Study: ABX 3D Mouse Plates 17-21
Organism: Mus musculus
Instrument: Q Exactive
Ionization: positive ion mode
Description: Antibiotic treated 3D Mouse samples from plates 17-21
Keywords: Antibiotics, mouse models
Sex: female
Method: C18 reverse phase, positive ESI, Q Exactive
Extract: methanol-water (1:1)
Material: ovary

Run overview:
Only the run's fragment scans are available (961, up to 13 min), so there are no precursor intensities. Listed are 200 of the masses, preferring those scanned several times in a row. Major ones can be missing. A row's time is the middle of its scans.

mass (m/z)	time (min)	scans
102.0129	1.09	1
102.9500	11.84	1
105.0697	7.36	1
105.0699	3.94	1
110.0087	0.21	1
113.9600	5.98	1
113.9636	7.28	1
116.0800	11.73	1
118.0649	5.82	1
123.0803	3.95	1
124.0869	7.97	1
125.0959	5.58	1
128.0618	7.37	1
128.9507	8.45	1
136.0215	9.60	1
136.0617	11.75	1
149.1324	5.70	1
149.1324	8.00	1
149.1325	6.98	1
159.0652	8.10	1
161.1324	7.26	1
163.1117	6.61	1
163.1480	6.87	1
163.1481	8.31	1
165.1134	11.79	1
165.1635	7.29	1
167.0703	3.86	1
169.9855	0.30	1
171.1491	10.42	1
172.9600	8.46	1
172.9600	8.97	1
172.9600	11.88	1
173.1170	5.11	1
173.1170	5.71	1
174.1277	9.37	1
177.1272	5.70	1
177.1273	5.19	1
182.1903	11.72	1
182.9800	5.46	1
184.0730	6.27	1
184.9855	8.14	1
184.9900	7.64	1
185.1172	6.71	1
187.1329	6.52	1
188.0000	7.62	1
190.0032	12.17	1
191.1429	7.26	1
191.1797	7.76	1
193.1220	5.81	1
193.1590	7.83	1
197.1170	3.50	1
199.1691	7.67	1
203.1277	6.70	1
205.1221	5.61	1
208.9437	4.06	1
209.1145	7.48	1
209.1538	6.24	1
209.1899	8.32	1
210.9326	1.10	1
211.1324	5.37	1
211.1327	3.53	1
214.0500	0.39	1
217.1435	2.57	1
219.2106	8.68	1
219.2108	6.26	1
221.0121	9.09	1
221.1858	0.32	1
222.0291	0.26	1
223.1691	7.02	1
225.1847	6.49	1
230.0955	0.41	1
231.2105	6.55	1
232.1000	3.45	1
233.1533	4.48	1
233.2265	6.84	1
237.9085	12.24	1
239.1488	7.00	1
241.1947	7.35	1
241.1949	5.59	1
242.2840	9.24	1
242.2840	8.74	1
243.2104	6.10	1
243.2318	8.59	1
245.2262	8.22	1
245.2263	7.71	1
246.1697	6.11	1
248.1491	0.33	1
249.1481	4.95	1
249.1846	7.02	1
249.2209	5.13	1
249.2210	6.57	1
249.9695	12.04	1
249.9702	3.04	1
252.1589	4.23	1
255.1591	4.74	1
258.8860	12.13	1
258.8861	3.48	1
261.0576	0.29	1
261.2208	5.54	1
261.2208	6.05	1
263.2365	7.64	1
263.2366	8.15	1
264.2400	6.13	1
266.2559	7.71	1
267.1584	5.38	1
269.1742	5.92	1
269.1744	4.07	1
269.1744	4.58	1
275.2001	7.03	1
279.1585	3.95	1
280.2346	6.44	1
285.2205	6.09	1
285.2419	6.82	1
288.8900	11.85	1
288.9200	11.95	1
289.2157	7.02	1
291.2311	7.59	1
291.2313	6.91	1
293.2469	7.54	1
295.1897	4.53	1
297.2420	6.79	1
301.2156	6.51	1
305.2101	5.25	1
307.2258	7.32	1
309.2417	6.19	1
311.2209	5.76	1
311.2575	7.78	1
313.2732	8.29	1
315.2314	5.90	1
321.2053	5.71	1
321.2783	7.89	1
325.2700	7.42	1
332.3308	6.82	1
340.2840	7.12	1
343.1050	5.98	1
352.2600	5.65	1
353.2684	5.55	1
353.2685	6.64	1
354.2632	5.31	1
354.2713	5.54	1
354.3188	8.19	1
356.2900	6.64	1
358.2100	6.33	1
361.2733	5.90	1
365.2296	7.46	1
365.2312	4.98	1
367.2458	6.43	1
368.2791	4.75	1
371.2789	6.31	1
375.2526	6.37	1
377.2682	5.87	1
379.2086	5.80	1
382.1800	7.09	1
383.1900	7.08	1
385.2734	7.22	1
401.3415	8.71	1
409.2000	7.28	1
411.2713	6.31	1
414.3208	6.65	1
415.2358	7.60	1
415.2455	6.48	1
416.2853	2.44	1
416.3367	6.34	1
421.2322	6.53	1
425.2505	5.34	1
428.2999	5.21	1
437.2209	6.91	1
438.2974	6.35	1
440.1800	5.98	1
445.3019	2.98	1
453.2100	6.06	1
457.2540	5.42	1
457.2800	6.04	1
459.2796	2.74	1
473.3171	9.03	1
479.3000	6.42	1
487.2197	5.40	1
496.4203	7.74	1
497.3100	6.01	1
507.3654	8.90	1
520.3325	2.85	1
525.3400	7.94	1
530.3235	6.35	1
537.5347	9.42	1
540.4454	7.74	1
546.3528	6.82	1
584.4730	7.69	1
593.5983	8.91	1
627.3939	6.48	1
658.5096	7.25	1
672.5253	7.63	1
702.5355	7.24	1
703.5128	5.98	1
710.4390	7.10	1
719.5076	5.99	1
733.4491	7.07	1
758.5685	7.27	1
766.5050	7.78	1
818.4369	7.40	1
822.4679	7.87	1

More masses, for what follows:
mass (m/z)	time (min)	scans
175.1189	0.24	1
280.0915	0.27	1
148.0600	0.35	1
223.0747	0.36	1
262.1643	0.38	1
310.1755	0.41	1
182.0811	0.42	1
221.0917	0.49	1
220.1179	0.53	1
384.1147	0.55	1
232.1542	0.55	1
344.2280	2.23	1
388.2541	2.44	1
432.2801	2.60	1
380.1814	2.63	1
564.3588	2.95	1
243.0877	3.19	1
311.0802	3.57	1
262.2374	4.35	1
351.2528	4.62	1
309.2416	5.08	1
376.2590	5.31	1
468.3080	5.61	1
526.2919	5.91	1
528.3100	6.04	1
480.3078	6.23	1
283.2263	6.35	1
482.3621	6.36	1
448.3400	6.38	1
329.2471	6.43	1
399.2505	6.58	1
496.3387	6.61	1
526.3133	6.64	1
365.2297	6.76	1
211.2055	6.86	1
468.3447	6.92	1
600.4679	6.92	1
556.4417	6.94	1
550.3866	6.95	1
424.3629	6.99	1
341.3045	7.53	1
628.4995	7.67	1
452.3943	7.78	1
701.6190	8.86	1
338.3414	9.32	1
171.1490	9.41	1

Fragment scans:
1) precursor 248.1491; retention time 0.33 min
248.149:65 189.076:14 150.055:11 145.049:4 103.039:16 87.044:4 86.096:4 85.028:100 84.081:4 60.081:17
Fragments: 85.028 C4H5O2+, 60.081 C3H10N+. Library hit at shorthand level: CAR 4:0;O | C11H21NO5 | [M+H]+.

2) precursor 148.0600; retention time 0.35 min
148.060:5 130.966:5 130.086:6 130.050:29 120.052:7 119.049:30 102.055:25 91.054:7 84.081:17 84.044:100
Fragment formulas: 130.050 C5H8NO3+, 102.055 C4H8NO2+, 84.044 C4H6NO+. C5H9NO4, seen as [M+H]+; assigned to glutamic acid, NC(CCC(=O)O)C(=O)O.
Ranked candidates for C5H9NO4 [M+H]+: glutamic acid, NC(CCC(=O)O)C(=O)O (93%); something else (7%)

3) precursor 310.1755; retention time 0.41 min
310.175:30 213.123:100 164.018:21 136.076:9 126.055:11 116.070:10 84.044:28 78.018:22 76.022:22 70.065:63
Fragments: 213.123 C10H17N2O3+, 70.065 C4H8N+. [M+H]+ of C15H23N3O4; probably Pro-Pro-Pro, O=C(O)C1CCCN1C(=O)C1CCCN1C(=O)C1CCCN1 or a near isomer. Class: Polypeptides.

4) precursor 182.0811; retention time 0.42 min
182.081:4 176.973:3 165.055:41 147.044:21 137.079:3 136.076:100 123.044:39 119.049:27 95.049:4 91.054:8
Assigned product ions: 165.055 C9H9O3+, 147.044 C9H7O2+, 136.076 C8H10NO+, 123.044 C7H7O2+, 119.049 C8H7O+, 91.054 C7H7+. Putatively Tyrosine (C9H11NO3, [M+H]+): NC(Cc1ccc(O)cc1)C(=O)O

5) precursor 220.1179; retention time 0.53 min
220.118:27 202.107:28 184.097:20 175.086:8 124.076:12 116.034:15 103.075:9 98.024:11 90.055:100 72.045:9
Neutral formula C9H17NO5 ([M+H]+); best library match pantothenic acid, SMILES CC(C)(CO)C(O)C(=O)NCCC(=O)O.

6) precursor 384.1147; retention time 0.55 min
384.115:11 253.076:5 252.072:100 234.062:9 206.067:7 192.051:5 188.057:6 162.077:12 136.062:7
Fragments: 252.072 C9H10N5O4+, 162.077 C7H8N5+. Putatively S-N6-succinyladenosine (C14H17N5O8, [M+H]+): O=C(O)CC(Nc1ncnc2c1ncn2C1OC(CO)C(O)C1O)C(=O)O

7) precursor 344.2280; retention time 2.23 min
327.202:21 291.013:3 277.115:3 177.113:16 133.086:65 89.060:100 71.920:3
Peaks explained: 177.113 C8H17O4+, 133.086 C6H13O3+, 89.060 C4H9O2+. C14H30O8, seen as [M+NH4]+; assigned to heptaethylene glycol, OCCOCCOCCOCCOCCOCCOCCO.
Ranked candidates for C14H30O8 [M+NH4]+: heptaethylene glycol, OCCOCCOCCOCCOCCOCCOCCO (95%); something else (5%)

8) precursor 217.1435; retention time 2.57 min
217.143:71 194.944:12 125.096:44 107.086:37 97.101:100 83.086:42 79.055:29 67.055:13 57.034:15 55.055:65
A weak lead: MG 8:0;O, C11H22O5, [M+H-H2O]+.

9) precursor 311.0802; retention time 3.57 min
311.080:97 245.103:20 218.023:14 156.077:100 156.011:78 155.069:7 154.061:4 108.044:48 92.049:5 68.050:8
Fragment formulas: 156.077 C6H10N3O2+, 156.011 C6H6NO2S+. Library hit: Sulfadimethoxine; C12H14N4O4S; [M+H]+; COc1cc(NS(=O)(=O)c2ccc(N)cc2)nc(OC)n1. The isomer Sulfadoxine (COc1ncnc(NS(=O)(=O)c2ccc(N)cc2)c1OC) fits about as well.

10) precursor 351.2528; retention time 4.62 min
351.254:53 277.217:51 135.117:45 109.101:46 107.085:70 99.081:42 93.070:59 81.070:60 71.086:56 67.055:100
Fragment formulas: 107.085 C8H11+, 67.055 C5H7+. A weak lead: MG 18:3;O, C21H36O5, [M+H-H2O]+.

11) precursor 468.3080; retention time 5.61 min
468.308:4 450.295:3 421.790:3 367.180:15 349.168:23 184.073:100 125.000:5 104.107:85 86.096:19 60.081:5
Fragments: 184.073 C5H15NO4P+, 125.000 C2H6O4P+, 104.107 C5H14NO+, 86.096 C5H12N+. Level 3: LPC 14:0 | C22H46NO7P | [M+H]+. Branching and the place of the chain on the backbone are not determined.

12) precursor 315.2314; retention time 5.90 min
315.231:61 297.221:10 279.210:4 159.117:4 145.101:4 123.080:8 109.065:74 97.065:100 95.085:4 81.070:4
The precursor loses H2O (water) to 297.221. [M+H]+ of progesterone (C21H30O2); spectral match. CC(=O)C1CCC2C3CCC4=CC(=O)CCC4(C)C3CCC12C Ambiguous: CC(=O)C1CCC2C3CC=C4CC(=O)CCC4(C)C3CCC12C fits too.

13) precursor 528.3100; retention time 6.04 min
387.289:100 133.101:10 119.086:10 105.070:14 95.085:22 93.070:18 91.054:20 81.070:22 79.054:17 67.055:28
Fragments: 387.289 C25H39O3+, 81.070 C6H9+, 67.055 C5H7+. Lipid: LPE 22:5 (C27H46NO7P, [M+H]+).

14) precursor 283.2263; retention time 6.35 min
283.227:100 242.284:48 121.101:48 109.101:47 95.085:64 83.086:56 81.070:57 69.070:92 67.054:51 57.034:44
A weak lead: MG 14:1, C17H32O4, [M+H-H2O]+.

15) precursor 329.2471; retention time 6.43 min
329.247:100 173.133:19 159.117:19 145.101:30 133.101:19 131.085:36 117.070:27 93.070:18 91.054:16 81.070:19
Likely the lipid FA 22:5;O (C22H34O3, [M+H-H2O]+).

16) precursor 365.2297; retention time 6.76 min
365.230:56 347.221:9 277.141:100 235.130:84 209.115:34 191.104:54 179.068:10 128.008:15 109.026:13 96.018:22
Fragments: 277.141 C14H22NaO4+, 235.130 C12H20NaO3+, 209.115 C10H18NaO3+, 191.104 C10H16NaO2+, 179.068 C8H12NaO3+, 109.026 C4H6NaO2+. A weak lead: FA 18:2;O3 methyl ester, C19H34O5, [M+Na]+.

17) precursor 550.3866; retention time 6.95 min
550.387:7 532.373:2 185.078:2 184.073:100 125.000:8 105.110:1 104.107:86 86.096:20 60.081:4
Fragments: 184.073 C5H15NO4P+, 104.107 C5H14NO+. Level 3: LPC 20:1 | C28H56NO7P | [M+H]+.

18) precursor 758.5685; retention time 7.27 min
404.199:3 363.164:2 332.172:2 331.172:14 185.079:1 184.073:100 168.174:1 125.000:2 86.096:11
Peaks explained: 184.073 C5H15NO4P+, 86.096 C5H12N+. PC 34:2, C42H80NO8P, [M+H]+; phosphatidylcholine by its class-specific fragments.

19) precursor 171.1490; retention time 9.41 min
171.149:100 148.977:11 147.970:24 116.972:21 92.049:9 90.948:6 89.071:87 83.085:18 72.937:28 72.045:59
Assigned ions: 92.049 C6H6N+, 89.071 C3H9N2O+, 83.085 C6H11+, 72.045 C3H6NO+. [M+H]+ of C9H18N2O; best candidate, uncertain: 3-Cyclohexyl-1,1-dimethylurea, CN(C)C(=O)NC1CCCCC1.
Ranked candidates for C9H18N2O [M+H]+: 3-Cyclohexyl-1,1-dimethylurea, CN(C)C(=O)NC1CCCCC1 (59%); something else (41%)

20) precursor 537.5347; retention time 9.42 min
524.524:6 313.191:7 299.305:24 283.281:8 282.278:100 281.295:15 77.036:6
Assigned product ions: 299.305 C18H39N2O+, 282.278 C18H36NO+, 281.295 C18H37N2+. Tentatively N-[2-(hexadecanoylamino)ethyl]hexadecanamide, CCCCCCCCCCCCCCCC(=O)NCCNC(=O)CCCCCCCCCCCCCCC or a related isomer (C34H68N2O2, [M+H]+).
Ranked candidates for C34H68N2O2 [M+H]+: N-[2-(hexadecanoylamino)ethyl]hexadecanamide, CCCCCCCCCCCCCCCC(=O)NCCNC(=O)CCCCCCCCCCCCCCC (39%); something else (61%)

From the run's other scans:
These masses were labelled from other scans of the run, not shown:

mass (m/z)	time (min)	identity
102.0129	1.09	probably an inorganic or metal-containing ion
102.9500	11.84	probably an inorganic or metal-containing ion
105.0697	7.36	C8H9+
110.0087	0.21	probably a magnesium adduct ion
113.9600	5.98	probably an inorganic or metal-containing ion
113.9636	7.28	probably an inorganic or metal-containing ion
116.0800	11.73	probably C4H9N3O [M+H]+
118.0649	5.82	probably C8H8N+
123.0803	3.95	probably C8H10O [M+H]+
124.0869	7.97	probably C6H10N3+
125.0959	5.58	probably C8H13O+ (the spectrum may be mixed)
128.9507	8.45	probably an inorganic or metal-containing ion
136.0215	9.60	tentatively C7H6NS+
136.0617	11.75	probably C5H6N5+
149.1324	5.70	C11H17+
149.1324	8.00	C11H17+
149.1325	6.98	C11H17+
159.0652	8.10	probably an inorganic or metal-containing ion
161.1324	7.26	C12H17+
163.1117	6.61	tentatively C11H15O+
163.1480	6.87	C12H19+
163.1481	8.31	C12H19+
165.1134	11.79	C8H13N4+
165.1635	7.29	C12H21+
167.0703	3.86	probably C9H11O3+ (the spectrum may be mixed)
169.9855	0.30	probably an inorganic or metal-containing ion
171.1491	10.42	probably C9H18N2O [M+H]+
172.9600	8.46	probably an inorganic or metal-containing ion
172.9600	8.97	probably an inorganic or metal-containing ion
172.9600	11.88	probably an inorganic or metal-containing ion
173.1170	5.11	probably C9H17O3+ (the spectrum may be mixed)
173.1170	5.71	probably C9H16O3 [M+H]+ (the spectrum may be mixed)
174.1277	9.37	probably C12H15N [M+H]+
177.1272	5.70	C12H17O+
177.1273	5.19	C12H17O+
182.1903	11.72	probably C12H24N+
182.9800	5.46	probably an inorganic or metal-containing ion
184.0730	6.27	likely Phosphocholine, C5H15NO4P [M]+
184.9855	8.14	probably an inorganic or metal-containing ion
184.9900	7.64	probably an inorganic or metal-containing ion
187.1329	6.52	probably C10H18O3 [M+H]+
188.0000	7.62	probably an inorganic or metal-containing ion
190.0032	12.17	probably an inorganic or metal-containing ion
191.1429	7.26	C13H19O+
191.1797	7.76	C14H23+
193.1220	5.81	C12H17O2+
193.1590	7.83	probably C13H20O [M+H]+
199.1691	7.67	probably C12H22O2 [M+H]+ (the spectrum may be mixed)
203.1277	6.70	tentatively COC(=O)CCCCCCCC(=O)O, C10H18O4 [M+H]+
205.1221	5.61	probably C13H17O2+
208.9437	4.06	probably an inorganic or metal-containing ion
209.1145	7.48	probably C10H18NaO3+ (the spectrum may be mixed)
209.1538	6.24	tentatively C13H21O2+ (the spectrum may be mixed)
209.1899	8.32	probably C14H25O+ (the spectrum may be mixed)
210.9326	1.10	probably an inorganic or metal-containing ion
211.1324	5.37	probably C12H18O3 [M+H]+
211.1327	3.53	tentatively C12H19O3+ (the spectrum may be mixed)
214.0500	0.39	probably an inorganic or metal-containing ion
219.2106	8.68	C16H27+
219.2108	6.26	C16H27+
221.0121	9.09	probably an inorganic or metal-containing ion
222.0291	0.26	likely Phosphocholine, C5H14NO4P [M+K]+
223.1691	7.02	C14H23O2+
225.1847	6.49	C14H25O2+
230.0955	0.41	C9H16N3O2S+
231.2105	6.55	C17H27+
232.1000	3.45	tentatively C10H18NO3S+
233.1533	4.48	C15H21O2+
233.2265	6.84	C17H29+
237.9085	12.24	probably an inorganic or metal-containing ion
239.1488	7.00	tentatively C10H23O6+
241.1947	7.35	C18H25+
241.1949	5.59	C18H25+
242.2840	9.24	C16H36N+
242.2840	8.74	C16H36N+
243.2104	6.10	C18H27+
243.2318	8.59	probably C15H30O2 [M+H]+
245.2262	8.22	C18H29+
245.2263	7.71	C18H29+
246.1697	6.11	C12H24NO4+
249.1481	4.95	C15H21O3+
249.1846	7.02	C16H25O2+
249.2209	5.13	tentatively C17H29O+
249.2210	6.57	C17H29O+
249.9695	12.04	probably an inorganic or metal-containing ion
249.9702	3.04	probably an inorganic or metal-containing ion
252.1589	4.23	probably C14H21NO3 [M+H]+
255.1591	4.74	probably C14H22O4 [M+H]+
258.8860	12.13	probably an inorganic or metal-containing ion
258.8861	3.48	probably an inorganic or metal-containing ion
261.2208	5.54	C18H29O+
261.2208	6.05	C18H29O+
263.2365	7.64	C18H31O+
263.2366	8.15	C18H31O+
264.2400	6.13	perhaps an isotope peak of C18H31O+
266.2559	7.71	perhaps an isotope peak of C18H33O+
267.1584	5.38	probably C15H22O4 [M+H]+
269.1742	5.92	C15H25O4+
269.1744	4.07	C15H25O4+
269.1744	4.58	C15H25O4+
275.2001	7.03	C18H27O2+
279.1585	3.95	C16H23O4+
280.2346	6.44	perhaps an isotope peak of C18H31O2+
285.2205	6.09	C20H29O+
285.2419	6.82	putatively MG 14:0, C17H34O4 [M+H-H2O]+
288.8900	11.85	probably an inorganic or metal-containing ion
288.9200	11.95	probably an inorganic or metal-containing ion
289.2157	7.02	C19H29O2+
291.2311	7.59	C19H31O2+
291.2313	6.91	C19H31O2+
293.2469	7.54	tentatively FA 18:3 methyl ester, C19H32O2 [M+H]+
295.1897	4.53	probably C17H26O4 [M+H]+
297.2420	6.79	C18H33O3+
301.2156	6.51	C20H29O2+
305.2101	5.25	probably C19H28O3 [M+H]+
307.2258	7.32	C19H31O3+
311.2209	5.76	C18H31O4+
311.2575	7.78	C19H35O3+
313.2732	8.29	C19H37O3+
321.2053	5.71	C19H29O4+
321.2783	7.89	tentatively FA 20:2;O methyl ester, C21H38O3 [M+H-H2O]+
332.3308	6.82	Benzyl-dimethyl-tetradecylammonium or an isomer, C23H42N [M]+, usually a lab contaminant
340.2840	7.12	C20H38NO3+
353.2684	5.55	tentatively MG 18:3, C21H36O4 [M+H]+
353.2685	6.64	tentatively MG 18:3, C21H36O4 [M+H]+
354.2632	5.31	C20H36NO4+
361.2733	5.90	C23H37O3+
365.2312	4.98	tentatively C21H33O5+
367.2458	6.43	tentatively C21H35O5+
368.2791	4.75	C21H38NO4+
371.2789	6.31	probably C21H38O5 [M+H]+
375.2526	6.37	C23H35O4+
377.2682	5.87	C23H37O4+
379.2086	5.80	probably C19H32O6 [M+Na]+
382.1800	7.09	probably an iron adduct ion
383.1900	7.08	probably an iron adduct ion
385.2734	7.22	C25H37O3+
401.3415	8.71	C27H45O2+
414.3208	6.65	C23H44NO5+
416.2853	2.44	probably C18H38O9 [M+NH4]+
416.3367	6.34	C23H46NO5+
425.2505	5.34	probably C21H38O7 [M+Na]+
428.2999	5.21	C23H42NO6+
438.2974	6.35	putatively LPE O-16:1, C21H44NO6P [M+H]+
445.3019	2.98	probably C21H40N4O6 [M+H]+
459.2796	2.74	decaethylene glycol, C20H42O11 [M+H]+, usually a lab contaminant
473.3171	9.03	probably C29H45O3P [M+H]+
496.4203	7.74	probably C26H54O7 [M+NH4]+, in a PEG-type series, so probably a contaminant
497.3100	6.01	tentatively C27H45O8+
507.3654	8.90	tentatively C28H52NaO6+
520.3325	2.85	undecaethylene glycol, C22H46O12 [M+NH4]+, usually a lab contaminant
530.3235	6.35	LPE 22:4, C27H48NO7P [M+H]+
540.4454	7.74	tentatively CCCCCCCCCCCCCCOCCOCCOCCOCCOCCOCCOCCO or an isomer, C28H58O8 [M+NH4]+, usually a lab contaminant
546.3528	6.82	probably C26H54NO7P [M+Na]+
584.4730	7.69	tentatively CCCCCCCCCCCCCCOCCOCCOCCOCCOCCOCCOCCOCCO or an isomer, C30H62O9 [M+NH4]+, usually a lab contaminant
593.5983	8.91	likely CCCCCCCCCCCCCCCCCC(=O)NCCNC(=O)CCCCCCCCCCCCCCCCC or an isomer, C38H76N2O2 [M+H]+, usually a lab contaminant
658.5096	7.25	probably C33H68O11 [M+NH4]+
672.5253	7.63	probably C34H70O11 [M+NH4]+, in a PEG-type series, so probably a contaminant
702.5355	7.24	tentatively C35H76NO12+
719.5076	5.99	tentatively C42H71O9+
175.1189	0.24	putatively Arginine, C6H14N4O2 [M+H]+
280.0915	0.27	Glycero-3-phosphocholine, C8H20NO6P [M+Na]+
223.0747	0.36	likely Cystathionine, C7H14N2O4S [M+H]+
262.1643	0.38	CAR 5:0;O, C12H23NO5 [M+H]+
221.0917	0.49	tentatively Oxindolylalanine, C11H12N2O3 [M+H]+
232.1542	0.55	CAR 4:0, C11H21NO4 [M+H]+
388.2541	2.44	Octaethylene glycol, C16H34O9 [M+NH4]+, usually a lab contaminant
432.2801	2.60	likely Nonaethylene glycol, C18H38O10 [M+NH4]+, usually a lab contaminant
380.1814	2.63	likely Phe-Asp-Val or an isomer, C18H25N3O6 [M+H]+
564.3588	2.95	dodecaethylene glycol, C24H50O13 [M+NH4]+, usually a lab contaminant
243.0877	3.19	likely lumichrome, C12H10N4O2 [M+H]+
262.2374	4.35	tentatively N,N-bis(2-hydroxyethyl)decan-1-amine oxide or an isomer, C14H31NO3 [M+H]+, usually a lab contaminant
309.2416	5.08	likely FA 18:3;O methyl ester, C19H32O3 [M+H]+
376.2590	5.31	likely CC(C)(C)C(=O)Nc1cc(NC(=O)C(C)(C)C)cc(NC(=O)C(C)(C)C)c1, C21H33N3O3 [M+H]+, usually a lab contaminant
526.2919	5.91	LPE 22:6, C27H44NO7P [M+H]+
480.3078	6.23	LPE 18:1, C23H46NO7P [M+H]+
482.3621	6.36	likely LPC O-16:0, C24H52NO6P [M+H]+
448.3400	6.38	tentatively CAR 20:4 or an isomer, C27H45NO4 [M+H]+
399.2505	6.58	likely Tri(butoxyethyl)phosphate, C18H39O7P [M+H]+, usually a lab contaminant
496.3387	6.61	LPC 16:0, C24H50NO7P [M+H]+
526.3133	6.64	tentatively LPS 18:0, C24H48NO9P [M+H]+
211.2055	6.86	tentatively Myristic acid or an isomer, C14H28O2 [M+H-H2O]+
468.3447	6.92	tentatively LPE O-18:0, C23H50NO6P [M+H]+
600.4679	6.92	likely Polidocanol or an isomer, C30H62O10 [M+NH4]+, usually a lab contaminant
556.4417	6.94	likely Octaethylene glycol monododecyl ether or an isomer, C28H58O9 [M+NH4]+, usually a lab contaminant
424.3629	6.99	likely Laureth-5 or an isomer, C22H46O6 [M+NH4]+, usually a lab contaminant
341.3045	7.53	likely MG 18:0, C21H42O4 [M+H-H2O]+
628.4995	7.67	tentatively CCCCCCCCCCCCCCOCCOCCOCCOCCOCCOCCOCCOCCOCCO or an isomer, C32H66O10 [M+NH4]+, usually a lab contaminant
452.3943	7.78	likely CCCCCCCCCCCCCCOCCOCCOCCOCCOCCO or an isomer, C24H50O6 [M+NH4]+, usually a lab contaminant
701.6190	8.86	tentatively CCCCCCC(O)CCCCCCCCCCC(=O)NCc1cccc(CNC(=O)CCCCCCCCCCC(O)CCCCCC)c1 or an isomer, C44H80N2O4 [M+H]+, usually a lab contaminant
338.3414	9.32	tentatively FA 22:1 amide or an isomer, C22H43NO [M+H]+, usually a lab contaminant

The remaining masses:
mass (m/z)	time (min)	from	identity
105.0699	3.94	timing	probably [M+H-H2O]+ of the molecule that gives 123.0803 (C8H10O)
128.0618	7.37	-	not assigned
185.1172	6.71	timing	probably [M+H-H2O]+ of the molecule that gives 203.1277 (tentatively COC(=O)CCCCCCCC(=O)O)
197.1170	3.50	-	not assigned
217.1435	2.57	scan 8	tentatively MG 8:0;O, C11H22O5 [M+H-H2O]+
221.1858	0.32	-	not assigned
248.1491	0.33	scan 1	putatively CAR 4:0;O, C11H21NO5 [M+H]+
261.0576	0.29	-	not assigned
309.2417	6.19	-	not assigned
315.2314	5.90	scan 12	putatively progesterone or an isomer, C21H30O2 [M+H]+
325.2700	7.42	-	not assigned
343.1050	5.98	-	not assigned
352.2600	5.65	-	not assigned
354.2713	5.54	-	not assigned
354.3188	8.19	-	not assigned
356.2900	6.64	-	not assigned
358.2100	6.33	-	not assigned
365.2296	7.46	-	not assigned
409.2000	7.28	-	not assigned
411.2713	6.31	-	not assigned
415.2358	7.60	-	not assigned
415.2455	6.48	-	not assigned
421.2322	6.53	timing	probably [M+Na]+ of the molecule that gives 399.2505 (likely Tri(butoxyethyl)phosphate), usually a lab contaminant
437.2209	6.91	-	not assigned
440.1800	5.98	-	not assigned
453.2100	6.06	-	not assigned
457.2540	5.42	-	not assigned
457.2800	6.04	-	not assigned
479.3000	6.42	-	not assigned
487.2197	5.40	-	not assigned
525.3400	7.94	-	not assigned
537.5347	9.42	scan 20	tentatively N-[2-(hexadecanoylamino)ethyl]hexadecanamide or an isomer, C34H68N2O2 [M+H]+, usually a lab contaminant
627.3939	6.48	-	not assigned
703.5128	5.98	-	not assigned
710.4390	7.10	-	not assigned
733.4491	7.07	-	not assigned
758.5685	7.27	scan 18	PC 34:2, C42H80NO8P [M+H]+
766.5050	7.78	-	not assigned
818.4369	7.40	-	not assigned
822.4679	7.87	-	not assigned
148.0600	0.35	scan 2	glutamic acid, C5H9NO4 [M+H]+
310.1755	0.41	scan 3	likely Pro-Pro-Pro or an isomer, C15H23N3O4 [M+H]+
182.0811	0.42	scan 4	putatively Tyrosine, C9H11NO3 [M+H]+
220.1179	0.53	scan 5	putatively pantothenic acid, C9H17NO5 [M+H]+
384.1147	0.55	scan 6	putatively S-N6-succinyladenosine, C14H17N5O8 [M+H]+
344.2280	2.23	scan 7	heptaethylene glycol, C14H30O8 [M+NH4]+, usually a lab contaminant
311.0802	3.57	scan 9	putatively Sulfadimethoxine or an isomer, C12H14N4O4S [M+H]+, often an added standard
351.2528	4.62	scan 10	tentatively MG 18:3;O, C21H36O5 [M+H-H2O]+
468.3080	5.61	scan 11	LPC 14:0, C22H46NO7P [M+H]+
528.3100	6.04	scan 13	LPE 22:5, C27H46NO7P [M+H]+
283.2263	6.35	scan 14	tentatively MG 14:1, C17H32O4 [M+H-H2O]+
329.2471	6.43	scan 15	likely FA 22:5;O, C22H34O3 [M+H-H2O]+
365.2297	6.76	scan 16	tentatively FA 18:2;O3 methyl ester, C19H34O5 [M+Na]+
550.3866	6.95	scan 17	LPC 20:1, C28H56NO7P [M+H]+
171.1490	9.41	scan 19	tentatively 3-Cyclohexyl-1,1-dimethylurea, C9H18N2O [M+H]+

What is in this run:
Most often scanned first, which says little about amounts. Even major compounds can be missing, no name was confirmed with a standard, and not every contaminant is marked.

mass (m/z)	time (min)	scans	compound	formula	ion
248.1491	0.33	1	putatively CAR 4:0;O	C11H21NO5	[M+H]+
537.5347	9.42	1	tentatively N-[2-(hexadecanoylamino)ethyl]hexadecanamide or an isomer, usually a lab contaminant	C34H68N2O2	[M+H]+
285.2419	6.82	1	putatively MG 14:0	C17H34O4	[M+H-H2O]+
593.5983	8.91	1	likely CCCCCCCCCCCCCCCCCC(=O)NCCNC(=O)CCCCCCCCCCCCCCCCC or an isomer, usually a lab contaminant	C38H76N2O2	[M+H]+
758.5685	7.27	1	PC 34:2	C42H80NO8P	[M+H]+
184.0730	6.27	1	likely Phosphocholine	C5H15NO4P	[M]+
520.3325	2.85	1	undecaethylene glycol, usually a lab contaminant	C22H46O12	[M+NH4]+
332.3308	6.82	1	Benzyl-dimethyl-tetradecylammonium or an isomer, usually a lab contaminant	C23H42N	[M]+
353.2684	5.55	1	tentatively MG 18:3	C21H36O4	[M+H]+
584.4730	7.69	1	tentatively CCCCCCCCCCCCCCOCCOCCOCCOCCOCCOCCOCCOCCO or an isomer, usually a lab contaminant	C30H62O9	[M+NH4]+
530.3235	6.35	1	LPE 22:4	C27H48NO7P	[M+H]+
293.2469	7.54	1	tentatively FA 18:3 methyl ester	C19H32O2	[M+H]+
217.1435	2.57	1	tentatively MG 8:0;O	C11H22O5	[M+H-H2O]+
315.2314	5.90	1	putatively progesterone or an isomer	C21H30O2	[M+H]+
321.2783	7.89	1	tentatively FA 20:2;O methyl ester	C21H38O3	[M+H-H2O]+
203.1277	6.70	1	tentatively COC(=O)CCCCCCCC(=O)O	C10H18O4	[M+H]+
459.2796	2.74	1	decaethylene glycol, usually a lab contaminant	C20H42O11	[M+H]+
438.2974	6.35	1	putatively LPE O-16:1	C21H44NO6P	[M+H]+
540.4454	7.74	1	tentatively CCCCCCCCCCCCCCOCCOCCOCCOCCOCCOCCOCCO or an isomer, usually a lab contaminant	C28H58O8	[M+NH4]+
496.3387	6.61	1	LPC 16:0	C24H50NO7P	[M+H]+
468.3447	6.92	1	tentatively LPE O-18:0	C23H50NO6P	[M+H]+
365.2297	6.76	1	tentatively FA 18:2;O3 methyl ester	C19H34O5	[M+Na]+
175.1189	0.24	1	putatively Arginine	C6H14N4O2	[M+H]+
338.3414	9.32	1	tentatively FA 22:1 amide or an isomer, usually a lab contaminant	C22H43NO	[M+H]+
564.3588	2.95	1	dodecaethylene glycol, usually a lab contaminant	C24H50O13	[M+NH4]+
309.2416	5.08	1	likely FA 18:3;O methyl ester	C19H32O3	[M+H]+
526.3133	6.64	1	tentatively LPS 18:0	C24H48NO9P	[M+H]+
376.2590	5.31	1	likely CC(C)(C)C(=O)Nc1cc(NC(=O)C(C)(C)C)cc(NC(=O)C(C)(C)C)c1, usually a lab contaminant	C21H33N3O3	[M+H]+
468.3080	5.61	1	LPC 14:0	C22H46NO7P	[M+H]+
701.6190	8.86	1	tentatively CCCCCCC(O)CCCCCCCCCCC(=O)NCc1cccc(CNC(=O)CCCCCCCCCCC(O)CCCCCC)c1 or an isomer, usually a lab contaminant	C44H80N2O4	[M+H]+
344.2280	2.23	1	heptaethylene glycol, usually a lab contaminant	C14H30O8	[M+NH4]+
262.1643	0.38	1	CAR 5:0;O	C12H23NO5	[M+H]+
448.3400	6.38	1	tentatively CAR 20:4 or an isomer	C27H45NO4	[M+H]+
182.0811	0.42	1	putatively Tyrosine	C9H11NO3	[M+H]+
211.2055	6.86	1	tentatively Myristic acid or an isomer	C14H28O2	[M+H-H2O]+
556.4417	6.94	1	likely Octaethylene glycol monododecyl ether or an isomer, usually a lab contaminant	C28H58O9	[M+NH4]+
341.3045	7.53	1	likely MG 18:0	C21H42O4	[M+H-H2O]+
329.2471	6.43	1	likely FA 22:5;O	C22H34O3	[M+H-H2O]+
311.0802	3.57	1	putatively Sulfadimethoxine or an isomer, often an added standard	C12H14N4O4S	[M+H]+
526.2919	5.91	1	LPE 22:6	C27H44NO7P	[M+H]+
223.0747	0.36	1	likely Cystathionine	C7H14N2O4S	[M+H]+
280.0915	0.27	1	Glycero-3-phosphocholine	C8H20NO6P	[M+Na]+
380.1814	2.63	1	likely Phe-Asp-Val or an isomer	C18H25N3O6	[M+H]+
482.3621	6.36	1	likely LPC O-16:0	C24H52NO6P	[M+H]+
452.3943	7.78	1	likely CCCCCCCCCCCCCCOCCOCCOCCOCCOCCO or an isomer, usually a lab contaminant	C24H50O6	[M+NH4]+
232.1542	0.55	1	CAR 4:0	C11H21NO4	[M+H]+
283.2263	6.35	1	tentatively MG 14:1	C17H32O4	[M+H-H2O]+
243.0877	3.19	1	likely lumichrome	C12H10N4O2	[M+H]+
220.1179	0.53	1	putatively pantothenic acid	C9H17NO5	[M+H]+
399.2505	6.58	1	likely Tri(butoxyethyl)phosphate, usually a lab contaminant	C18H39O7P	[M+H]+
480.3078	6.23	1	LPE 18:1	C23H46NO7P	[M+H]+
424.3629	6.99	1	likely Laureth-5 or an isomer, usually a lab contaminant	C22H46O6	[M+NH4]+
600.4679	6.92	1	likely Polidocanol or an isomer, usually a lab contaminant	C30H62O10	[M+NH4]+
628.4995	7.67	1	tentatively CCCCCCCCCCCCCCOCCOCCOCCOCCOCCOCCOCCOCCOCCO or an isomer, usually a lab contaminant	C32H66O10	[M+NH4]+
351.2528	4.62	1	tentatively MG 18:3;O	C21H36O5	[M+H-H2O]+
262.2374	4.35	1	tentatively N,N-bis(2-hydroxyethyl)decan-1-amine oxide or an isomer, usually a lab contaminant	C14H31NO3	[M+H]+
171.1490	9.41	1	tentatively 3-Cyclohexyl-1,1-dimethylurea	C9H18N2O	[M+H]+
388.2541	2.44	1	Octaethylene glycol, usually a lab contaminant	C16H34O9	[M+NH4]+
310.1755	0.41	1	likely Pro-Pro-Pro or an isomer	C15H23N3O4	[M+H]+
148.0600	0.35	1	glutamic acid	C5H9NO4	[M+H]+
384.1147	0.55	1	putatively S-N6-succinyladenosine	C14H17N5O8	[M+H]+
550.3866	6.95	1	LPC 20:1	C28H56NO7P	[M+H]+
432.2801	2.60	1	likely Nonaethylene glycol, usually a lab contaminant	C18H38O10	[M+NH4]+
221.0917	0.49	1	tentatively Oxindolylalanine	C11H12N2O3	[M+H]+
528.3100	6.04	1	LPE 22:5	C27H46NO7P	[M+H]+